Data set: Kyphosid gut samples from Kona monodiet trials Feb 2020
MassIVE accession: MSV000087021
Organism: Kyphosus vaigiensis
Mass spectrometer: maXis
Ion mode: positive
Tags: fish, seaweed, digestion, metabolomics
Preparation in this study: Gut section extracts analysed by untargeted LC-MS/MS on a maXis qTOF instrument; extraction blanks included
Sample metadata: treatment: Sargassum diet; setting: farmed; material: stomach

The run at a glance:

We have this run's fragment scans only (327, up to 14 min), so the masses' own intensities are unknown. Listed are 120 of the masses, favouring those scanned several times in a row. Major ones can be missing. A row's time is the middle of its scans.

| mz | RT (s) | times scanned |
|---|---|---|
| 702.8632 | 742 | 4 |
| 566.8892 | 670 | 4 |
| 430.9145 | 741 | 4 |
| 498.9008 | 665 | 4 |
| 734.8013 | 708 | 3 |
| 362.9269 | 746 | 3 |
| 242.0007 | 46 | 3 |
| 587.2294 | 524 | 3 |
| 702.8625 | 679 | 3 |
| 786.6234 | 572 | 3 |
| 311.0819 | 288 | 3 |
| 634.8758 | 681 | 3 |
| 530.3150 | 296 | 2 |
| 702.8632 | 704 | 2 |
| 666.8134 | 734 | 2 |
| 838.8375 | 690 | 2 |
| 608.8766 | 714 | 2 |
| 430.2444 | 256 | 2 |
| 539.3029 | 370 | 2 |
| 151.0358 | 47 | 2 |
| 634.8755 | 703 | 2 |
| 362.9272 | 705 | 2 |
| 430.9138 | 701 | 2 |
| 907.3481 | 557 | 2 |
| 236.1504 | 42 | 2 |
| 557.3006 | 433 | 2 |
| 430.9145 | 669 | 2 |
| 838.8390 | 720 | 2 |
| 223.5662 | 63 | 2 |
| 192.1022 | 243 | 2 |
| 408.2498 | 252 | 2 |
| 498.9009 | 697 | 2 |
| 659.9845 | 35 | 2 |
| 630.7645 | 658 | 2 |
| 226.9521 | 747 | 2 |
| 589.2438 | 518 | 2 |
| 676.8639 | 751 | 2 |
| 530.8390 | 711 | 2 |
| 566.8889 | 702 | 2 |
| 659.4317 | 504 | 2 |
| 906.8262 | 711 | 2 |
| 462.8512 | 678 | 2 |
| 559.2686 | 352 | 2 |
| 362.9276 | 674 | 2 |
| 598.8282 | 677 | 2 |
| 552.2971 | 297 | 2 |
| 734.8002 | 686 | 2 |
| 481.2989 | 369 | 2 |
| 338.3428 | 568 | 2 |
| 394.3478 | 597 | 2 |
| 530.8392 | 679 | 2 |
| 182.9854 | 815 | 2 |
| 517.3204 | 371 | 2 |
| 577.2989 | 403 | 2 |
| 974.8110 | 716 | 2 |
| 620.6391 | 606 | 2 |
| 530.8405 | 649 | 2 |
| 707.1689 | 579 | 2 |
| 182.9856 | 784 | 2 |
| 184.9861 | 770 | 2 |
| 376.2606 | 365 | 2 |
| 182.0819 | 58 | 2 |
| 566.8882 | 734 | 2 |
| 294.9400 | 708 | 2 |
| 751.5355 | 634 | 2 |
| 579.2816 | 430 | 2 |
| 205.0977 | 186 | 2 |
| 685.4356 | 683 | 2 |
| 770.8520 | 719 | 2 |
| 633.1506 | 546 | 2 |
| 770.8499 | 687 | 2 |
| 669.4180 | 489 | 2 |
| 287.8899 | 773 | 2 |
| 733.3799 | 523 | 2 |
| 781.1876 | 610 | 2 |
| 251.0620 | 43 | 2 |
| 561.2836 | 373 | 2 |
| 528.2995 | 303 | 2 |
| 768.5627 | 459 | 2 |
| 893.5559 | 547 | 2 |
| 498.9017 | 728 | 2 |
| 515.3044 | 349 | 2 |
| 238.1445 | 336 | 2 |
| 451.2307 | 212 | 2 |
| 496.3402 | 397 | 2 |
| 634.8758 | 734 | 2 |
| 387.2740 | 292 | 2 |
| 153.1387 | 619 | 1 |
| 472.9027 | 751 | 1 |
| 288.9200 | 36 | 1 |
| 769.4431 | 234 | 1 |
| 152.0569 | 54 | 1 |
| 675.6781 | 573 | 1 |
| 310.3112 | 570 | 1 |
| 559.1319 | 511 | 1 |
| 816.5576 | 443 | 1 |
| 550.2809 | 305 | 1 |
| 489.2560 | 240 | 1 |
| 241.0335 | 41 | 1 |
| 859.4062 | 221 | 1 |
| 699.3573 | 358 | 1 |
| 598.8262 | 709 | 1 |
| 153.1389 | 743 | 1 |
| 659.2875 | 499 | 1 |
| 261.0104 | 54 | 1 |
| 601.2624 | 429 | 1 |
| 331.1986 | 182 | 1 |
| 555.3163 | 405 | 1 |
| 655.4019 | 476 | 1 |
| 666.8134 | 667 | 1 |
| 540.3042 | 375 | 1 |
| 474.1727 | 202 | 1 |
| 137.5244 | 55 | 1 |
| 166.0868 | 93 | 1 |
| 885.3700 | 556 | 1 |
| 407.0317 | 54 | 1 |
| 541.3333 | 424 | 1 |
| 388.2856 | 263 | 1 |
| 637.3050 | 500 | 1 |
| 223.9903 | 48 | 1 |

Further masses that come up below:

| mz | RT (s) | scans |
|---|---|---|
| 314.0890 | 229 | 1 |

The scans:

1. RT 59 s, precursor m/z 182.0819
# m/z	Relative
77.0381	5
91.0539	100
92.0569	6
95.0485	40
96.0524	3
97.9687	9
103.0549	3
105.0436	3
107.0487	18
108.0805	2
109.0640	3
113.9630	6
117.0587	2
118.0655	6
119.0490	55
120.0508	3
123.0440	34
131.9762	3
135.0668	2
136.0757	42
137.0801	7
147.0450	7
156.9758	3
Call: Level 2: Tyrosine | C9H11NO3 | [M+H]+ | NC(Cc1ccc(O)cc1)C(=O)O. Compound class: Organic acids and derivatives > Carboxylic acids and derivatives.

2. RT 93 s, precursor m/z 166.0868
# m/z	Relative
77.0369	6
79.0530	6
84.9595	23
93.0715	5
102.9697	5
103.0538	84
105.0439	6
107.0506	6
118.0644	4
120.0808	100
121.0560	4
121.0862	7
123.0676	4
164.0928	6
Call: Mass differences fit CH2O2 to 120.0808. Tentatively Phenylalanine, NC(Cc1ccccc1)C(=O)O (C9H11NO2, [M+H]+). This scan alone may not settle the call. Estimated probability 0.63.
Structure candidates for C9H11NO2 [M+H]+, most likely first: Phenylalanine, NC(Cc1ccccc1)C(=O)O 63% | something else 37%

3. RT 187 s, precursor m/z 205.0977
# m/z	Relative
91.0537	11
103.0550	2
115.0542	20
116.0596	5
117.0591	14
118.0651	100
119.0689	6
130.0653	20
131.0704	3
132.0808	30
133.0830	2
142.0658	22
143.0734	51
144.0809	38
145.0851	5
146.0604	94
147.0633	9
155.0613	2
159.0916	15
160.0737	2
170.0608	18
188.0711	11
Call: C11H12N2O2, seen as [M+H]+. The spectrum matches Tryptophan, O=C(O)C(N)Cc1c[nH]c2ccccc12 (MSI level 2). Belongs to Organoheterocyclic compounds / Indoles and derivatives.

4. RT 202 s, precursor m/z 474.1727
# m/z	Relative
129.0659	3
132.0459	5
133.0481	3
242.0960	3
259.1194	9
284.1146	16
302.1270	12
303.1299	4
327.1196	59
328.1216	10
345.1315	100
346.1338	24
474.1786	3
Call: Mass differences fit C5H7NO3 to 345.1315. Likely Folinic acid, Nc1nc(=O)c2c([nH]1)NCC(CNc1ccc(C(=O)NC(CCC(=O)O)C(=O)O)cc1)N2C=O (C20H23N7O7, [M+H]+). Estimated probability 0.75. Class: Carboxylic acids and derivatives.
Structure candidates for C20H23N7O7 [M+H]+, most likely first: Folinic acid, Nc1nc(=O)c2c([nH]1)NCC(CNc1ccc(C(=O)NC(CCC(=O)O)C(=O)O)cc1)N2C=O 75% | CN1C(=O)c2nc(N)nc(=O)n2CC1CNc1ccc(C(=O)NC(CCC(=O)O)C(=O)O)cc1 5% | 10-Formyltetrahydrofolate, Nc1nc2c(c(=O)[nH]1)NC(CN(C=O)c1ccc(C(=O)NC(CCC(=O)O)C(=O)O)cc1)CN2 3% | something else 17%

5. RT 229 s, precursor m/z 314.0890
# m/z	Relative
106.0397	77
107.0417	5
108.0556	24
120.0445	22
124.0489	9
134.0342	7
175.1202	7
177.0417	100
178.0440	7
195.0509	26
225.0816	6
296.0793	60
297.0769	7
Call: Mass differences fit H2O to 296.0793. Likely 4-[(2,4-dioxo-1H-pteridin-6-yl)methylamino]benzoic acid, O=C(O)c1ccc(NCc2cnc3[nH]c(=O)[nH]c(=O)c3n2)cc1 (C14H11N5O4, [M+H]+). Estimated probability 0.75.
Structure candidates for C14H11N5O4 [M+H]+, most likely first: 4-[(2,4-dioxo-1H-pteridin-6-yl)methylamino]benzoic acid, O=C(O)c1ccc(NCc2cnc3[nH]c(=O)[nH]c(=O)c3n2)cc1 75% | something else 25%

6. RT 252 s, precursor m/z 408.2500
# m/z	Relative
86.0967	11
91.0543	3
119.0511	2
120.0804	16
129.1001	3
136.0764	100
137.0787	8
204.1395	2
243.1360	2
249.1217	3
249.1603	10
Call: Ion C21H34N3O5+, likely [M+H]+ of C21H33N3O5; structure open. Estimated probability 0.96.
Structure candidates for C21H33N3O5 [M+H]+, most likely first: Tyr-Leu-Leu, CC(C)CC(NC(=O)C(CC(C)C)NC(=O)C(N)Cc1ccc(O)cc1)C(=O)O 19% | Neurotensin 11-13, CCC(C)C(NC(=O)C(N)Cc1ccc(O)cc1)C(=O)NC(CC(C)C)C(=O)O 12% | Tyr-Leu-Ile, CCC(C)C(NC(=O)C(CC(C)C)NC(=O)C(N)Cc1ccc(O)cc1)C(=O)O 5% | something else 64%

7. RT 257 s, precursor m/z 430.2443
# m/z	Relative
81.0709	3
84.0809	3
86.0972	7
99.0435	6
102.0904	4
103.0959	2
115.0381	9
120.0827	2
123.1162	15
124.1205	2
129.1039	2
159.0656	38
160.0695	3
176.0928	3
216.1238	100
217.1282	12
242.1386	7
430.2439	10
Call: Likely COC(=O)CCC(=O)OCCN1C(C)(C)CC(OC(=O)CCC(=O)OC)CC1(C)C (C21H35NO8, [M+H]+). Estimated probability 0.78. Class: Carboxylic acids and derivatives.
Structure candidates for C21H35NO8 [M+H]+, most likely first: COC(=O)CCC(=O)OCCN1C(C)(C)CC(OC(=O)CCC(=O)OC)CC1(C)C 78% | something else 22%

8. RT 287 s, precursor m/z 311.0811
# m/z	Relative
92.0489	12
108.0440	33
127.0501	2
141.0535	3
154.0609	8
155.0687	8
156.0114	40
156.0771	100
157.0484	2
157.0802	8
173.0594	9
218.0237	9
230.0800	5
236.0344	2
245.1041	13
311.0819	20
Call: Likely Sulfadimethoxine, COc1cc(NS(=O)(=O)c2ccc(N)cc2)nc(OC)n1 (C12H14N4O4S, [M+H]+). Estimated probability 0.79. Class: Benzene and substituted derivatives.
Structure candidates for C12H14N4O4S [M+H]+, most likely first: Sulfadimethoxine, COc1cc(NS(=O)(=O)c2ccc(N)cc2)nc(OC)n1 79% | sulphamoprine, COc1cc(OC)nc(NS(=O)(=O)c2ccc(N)cc2)n1 9% | Sulfadoxine, COc1ncnc(NS(=O)(=O)c2ccc(N)cc2)c1OC 5% | something else 7%

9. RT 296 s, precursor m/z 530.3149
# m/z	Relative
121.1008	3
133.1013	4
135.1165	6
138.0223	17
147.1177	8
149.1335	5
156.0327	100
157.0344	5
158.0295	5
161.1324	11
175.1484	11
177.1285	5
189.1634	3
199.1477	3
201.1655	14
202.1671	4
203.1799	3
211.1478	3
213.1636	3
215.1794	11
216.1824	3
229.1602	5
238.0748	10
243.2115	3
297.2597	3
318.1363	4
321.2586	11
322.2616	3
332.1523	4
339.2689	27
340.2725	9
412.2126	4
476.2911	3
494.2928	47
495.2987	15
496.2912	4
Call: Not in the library, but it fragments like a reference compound (CC(CCC(=O)NC(CCS(=O)(=O)O)C(=O)O)C1CCC2C3C(O)CC4CC(O)CCC4(C)C3CCC12C) offset by -27.9949 = -CO. That gives C27H47NO7S ([M+H]+).

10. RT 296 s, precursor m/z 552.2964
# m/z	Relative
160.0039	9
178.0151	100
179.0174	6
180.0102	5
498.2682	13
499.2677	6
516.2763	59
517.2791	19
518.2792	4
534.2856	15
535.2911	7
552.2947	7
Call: Comes out with scan 9, and together they fit one molecule, C27H47NO7S, as [M+H]+ there and [M+Na]+ here. That would make the ion C27H47NNaO7S+.

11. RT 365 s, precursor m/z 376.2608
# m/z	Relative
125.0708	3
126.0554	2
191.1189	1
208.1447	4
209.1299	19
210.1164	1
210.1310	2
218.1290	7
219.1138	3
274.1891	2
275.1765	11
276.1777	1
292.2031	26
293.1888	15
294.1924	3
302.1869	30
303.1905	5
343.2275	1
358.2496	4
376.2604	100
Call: Mass differences fit H2O to 358.2496. Likely CC(C)(C)C(=O)Nc1cc(NC(=O)C(C)(C)C)cc(NC(=O)C(C)(C)C)c1 (C21H33N3O3, [M+H]+). Estimated probability 0.71.
Structure candidates for C21H33N3O3 [M+H]+, most likely first: CC(C)(C)C(=O)Nc1cc(NC(=O)C(C)(C)C)cc(NC(=O)C(C)(C)C)c1 71% | something else 29%

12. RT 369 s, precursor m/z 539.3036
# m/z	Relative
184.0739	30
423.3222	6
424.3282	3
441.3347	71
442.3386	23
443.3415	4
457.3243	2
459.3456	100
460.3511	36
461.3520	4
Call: Ion C27H48NaO7S+, likely [M+Na]+ of C27H48O7S; structure open. Estimated probability 0.97. Class: Steroids and steroid derivatives.

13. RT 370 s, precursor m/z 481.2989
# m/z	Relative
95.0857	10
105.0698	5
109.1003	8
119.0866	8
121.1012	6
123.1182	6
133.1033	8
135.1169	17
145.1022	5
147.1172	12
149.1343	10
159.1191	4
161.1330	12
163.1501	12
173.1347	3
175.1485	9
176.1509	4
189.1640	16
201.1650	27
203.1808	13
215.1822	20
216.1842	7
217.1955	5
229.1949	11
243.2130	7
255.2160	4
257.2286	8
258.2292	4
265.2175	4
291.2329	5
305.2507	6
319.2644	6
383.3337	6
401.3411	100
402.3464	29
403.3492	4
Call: Mass differences fit SO3 to 401.3411. Ion C27H45O5S+, likely [M+H-2H2O]+ of C27H48O7S; structure open. Estimated probability 0.82.

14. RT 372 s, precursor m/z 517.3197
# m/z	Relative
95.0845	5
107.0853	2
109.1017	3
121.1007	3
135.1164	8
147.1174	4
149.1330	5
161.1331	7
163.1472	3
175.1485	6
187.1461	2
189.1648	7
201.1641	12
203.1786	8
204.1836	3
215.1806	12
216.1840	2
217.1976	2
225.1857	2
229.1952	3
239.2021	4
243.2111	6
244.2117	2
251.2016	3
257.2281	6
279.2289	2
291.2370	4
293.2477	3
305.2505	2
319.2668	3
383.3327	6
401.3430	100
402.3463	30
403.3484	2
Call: Comes out with scan 12, and the two masses fit one molecule, C27H48O7S, as [M+Na]+ there and [M+H]+ here. So this ion is probably C27H49O7S+.
Structure candidates for C27H48O7S [M+H]+, most likely first: CC(CO)CCCC(C)C1CCC2C3C(O)CC4C(O)C(OS(=O)(=O)O)CCC4(C)C3CCC12C 7% | CC(CCCC(CO)COS(=O)(=O)O)C1CCC2C3C(O)CC4CC(O)CCC4(C)C3CCC12C (in silico) 7% | CC(CCCC(C)C1CCC2C3C(O)CC4C(O)C(O)CCC4(C)C3CCC12C)COS(=O)(=O)O 5% | something else 81%

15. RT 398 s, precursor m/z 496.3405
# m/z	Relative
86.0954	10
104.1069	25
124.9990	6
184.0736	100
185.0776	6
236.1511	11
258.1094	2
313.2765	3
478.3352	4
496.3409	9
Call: Level 3: LPC 16:0 | C24H50NO7P | [M+H]+.

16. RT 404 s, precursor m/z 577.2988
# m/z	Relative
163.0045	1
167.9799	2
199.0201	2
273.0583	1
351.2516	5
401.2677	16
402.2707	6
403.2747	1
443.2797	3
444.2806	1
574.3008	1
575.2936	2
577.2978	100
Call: Mass differences fit C6H8O6 to 401.2677. Ion C29H46NaO10+, likely [M+Na]+ of C29H46O10; structure open. Estimated probability 0.77.

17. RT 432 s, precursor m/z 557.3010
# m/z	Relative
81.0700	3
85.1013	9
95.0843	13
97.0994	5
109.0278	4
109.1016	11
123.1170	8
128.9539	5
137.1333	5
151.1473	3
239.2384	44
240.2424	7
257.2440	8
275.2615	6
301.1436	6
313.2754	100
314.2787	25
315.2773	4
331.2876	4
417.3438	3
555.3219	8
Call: A weak lead: SQMG 16:0, C25H48O11S, [M+H]+. This ion alone may not settle the call. Estimated probability 0.67.

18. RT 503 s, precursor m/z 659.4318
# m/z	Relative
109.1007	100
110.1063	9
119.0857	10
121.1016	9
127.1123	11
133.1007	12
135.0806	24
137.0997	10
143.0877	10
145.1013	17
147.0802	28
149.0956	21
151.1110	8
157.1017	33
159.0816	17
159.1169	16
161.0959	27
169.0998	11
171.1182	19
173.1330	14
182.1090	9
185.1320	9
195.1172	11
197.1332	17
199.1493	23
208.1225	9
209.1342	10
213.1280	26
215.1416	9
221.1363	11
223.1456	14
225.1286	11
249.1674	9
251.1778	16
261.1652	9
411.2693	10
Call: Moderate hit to Fucoxanthin, CC(=O)OC1CC(C)(C)C(=C=CC(C)=CC=CC(C)=CC=CC=C(C)C=CC=C(C)C(=O)CC23OC2(C)CC(O)CC3(C)C)C(C)(O)C1; C42H58O6 as [M+H]+. The formula is firmer than the structure.

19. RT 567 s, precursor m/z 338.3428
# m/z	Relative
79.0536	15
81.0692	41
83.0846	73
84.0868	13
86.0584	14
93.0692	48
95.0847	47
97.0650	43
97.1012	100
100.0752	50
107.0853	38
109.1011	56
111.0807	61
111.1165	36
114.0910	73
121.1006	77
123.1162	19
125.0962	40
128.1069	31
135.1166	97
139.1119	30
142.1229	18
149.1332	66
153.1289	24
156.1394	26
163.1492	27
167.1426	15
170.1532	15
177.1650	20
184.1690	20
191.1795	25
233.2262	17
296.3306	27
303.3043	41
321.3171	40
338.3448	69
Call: FA 22:1 amide, C22H43NO, [M+H]+ (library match). Compound class: fatty acid amide.

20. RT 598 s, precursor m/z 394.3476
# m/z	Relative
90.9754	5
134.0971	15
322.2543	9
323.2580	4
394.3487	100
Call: Likely DODPA, CC(C)(C)CC(C)(C)c1ccc(Nc2ccc(C(C)(C)CC(C)(C)C)cc2)cc1 (C28H43N, [M+H]+). Estimated probability 0.80. Class: Benzene and substituted derivatives.
Structure candidates for C28H43N [M+H]+, most likely first: DODPA, CC(C)(C)CC(C)(C)c1ccc(Nc2ccc(C(C)(C)CC(C)(C)C)cc2)cc1 80% | CCC(C)CC(C)(C)c1ccc(Nc2ccc(C(C)(C)CC(C)(C)C)cc2)cc1 6% | something else 14%

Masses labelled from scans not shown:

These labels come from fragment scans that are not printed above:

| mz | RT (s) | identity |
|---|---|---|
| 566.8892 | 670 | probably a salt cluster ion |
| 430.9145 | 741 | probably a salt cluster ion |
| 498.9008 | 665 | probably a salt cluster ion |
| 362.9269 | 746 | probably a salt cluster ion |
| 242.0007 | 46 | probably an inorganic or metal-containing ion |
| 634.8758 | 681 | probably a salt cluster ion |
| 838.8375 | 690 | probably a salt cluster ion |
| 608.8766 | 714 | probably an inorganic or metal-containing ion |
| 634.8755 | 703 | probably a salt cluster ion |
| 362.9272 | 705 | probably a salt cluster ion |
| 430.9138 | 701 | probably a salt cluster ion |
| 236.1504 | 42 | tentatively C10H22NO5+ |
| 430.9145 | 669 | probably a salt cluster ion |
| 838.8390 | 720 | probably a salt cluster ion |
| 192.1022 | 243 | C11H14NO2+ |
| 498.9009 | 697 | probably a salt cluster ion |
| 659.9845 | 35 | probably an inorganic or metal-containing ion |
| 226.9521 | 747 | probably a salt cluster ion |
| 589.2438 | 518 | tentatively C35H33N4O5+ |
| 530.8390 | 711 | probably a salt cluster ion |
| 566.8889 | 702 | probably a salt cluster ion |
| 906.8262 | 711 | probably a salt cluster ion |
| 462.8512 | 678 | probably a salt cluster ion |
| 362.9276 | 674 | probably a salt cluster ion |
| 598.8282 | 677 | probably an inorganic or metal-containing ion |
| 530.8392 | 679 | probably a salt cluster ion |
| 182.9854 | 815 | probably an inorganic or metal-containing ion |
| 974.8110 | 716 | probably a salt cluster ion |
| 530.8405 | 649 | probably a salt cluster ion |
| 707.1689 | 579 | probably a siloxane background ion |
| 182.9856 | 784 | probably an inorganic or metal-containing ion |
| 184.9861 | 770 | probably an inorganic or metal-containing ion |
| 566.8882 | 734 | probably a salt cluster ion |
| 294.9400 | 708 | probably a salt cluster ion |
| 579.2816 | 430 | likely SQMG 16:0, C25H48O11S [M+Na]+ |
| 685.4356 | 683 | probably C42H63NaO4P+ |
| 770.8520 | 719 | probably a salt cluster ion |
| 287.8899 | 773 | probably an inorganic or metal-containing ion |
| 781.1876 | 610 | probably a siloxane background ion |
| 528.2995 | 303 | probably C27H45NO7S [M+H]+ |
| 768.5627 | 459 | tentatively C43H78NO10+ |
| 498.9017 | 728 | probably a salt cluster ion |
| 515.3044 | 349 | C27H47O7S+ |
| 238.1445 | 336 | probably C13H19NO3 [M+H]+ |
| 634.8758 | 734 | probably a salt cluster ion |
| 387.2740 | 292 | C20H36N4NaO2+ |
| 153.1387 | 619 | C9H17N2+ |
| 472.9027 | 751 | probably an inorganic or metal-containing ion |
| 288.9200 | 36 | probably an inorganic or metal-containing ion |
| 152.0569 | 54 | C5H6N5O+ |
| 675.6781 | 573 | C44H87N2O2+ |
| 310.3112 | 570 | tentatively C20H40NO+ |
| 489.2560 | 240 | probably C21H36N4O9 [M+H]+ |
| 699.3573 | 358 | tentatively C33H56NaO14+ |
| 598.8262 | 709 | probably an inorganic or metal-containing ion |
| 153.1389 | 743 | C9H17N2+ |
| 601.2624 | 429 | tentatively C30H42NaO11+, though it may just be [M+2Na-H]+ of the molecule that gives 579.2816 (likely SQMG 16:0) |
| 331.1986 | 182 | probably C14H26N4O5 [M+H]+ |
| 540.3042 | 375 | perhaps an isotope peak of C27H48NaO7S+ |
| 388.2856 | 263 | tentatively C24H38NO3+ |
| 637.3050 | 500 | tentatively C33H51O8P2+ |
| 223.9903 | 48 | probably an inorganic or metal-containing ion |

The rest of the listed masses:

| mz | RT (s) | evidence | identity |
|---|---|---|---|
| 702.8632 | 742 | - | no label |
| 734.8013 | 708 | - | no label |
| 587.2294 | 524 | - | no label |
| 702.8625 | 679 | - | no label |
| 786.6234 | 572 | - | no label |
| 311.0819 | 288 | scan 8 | likely Sulfadimethoxine, C12H14N4O4S [M+H]+, often an added standard |
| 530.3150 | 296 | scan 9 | probably C27H47NO7S [M+H]+ |
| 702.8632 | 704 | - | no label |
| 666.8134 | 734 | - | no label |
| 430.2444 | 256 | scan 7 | likely COC(=O)CCC(=O)OCCN1C(C)(C)CC(OC(=O)CCC(=O)OC)CC1(C)C, C21H35NO8 [M+H]+, usually a lab contaminant |
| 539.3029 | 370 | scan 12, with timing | probably [M+Na]+ of the molecule that gives 517.3204 (C27H48O7S) |
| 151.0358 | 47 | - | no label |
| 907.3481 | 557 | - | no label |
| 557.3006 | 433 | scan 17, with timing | probably [M+H]+ of the molecule that gives 579.2816 (likely SQMG 16:0) |
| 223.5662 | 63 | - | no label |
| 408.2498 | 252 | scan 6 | probably C21H33N3O5 [M+H]+ |
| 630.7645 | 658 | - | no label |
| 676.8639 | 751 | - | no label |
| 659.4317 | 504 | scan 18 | tentatively Fucoxanthin or an isomer, C42H58O6 [M+H]+ |
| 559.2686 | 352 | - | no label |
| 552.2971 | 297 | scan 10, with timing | probably [M+Na]+ of the molecule that gives 530.3150 (C27H47NO7S) |
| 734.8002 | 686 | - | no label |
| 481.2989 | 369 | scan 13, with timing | probably [M+H-2H2O]+ of the molecule that gives 517.3204 (C27H48O7S) |
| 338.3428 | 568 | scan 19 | putatively FA 22:1 amide, C22H43NO [M+H]+, usually a lab contaminant |
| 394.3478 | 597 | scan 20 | likely DODPA, C28H43N [M+H]+, usually a lab contaminant |
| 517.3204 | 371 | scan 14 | probably C27H48O7S [M+H]+ |
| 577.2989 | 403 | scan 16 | probably C29H46O10 [M+Na]+ |
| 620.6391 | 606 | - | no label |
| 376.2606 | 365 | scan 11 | likely CC(C)(C)C(=O)Nc1cc(NC(=O)C(C)(C)C)cc(NC(=O)C(C)(C)C)c1, C21H33N3O3 [M+H]+, usually a lab contaminant |
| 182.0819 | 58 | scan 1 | putatively Tyrosine, C9H11NO3 [M+H]+ |
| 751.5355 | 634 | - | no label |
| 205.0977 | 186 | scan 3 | putatively Tryptophan, C11H12N2O2 [M+H]+ |
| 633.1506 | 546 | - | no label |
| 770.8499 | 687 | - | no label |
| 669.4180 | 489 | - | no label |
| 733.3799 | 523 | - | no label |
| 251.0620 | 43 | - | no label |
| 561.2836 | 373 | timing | probably [M+2Na-H]+ of the molecule that gives 517.3204 (C27H48O7S) |
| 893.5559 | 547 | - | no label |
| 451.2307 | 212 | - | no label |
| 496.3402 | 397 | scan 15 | LPC 16:0, C24H50NO7P [M+H]+ |
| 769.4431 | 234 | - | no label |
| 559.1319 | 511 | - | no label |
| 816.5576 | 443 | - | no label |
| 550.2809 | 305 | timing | probably [M+Na]+ of the molecule that gives 528.2995 (C27H45NO7S) |
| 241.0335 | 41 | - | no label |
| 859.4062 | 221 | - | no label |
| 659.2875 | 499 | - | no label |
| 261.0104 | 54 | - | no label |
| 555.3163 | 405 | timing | probably [M+H]+ of the molecule that gives 577.2989 (C29H46O10) |
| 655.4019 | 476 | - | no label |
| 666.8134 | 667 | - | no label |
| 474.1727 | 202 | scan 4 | likely Folinic acid, C20H23N7O7 [M+H]+ |
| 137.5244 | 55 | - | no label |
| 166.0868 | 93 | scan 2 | tentatively Phenylalanine, C9H11NO2 [M+H]+ |
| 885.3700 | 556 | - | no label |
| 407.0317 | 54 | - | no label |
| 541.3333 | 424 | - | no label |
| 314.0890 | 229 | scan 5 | likely 4-[(2,4-dioxo-1H-pteridin-6-yl)methylamino]benzoic acid, C14H11N5O4 [M+H]+ |

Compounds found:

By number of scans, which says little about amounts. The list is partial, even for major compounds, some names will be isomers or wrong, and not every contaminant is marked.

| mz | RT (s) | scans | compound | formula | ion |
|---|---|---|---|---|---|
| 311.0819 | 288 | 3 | likely Sulfadimethoxine, often an added standard | C12H14N4O4S | [M+H]+ |
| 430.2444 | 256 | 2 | likely COC(=O)CCC(=O)OCCN1C(C)(C)CC(OC(=O)CCC(=O)OC)CC1(C)C, usually a lab contaminant | C21H35NO8 | [M+H]+ |
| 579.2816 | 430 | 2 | likely SQMG 16:0 | C25H48O11S | [M+Na]+ |
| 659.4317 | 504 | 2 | tentatively Fucoxanthin or an isomer | C42H58O6 | [M+H]+ |
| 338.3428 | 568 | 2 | putatively FA 22:1 amide, usually a lab contaminant | C22H43NO | [M+H]+ |
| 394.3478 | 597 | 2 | likely DODPA, usually a lab contaminant | C28H43N | [M+H]+ |
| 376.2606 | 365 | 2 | likely CC(C)(C)C(=O)Nc1cc(NC(=O)C(C)(C)C)cc(NC(=O)C(C)(C)C)c1, usually a lab contaminant | C21H33N3O3 | [M+H]+ |
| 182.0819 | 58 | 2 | putatively Tyrosine | C9H11NO3 | [M+H]+ |
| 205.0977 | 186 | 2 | putatively Tryptophan | C11H12N2O2 | [M+H]+ |
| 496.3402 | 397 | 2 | LPC 16:0 | C24H50NO7P | [M+H]+ |
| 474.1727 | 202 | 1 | likely Folinic acid | C20H23N7O7 | [M+H]+ |
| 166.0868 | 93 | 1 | tentatively Phenylalanine | C9H11NO2 | [M+H]+ |
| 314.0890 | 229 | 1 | likely 4-[(2,4-dioxo-1H-pteridin-6-yl)methylamino]benzoic acid | C14H11N5O4 | [M+H]+ |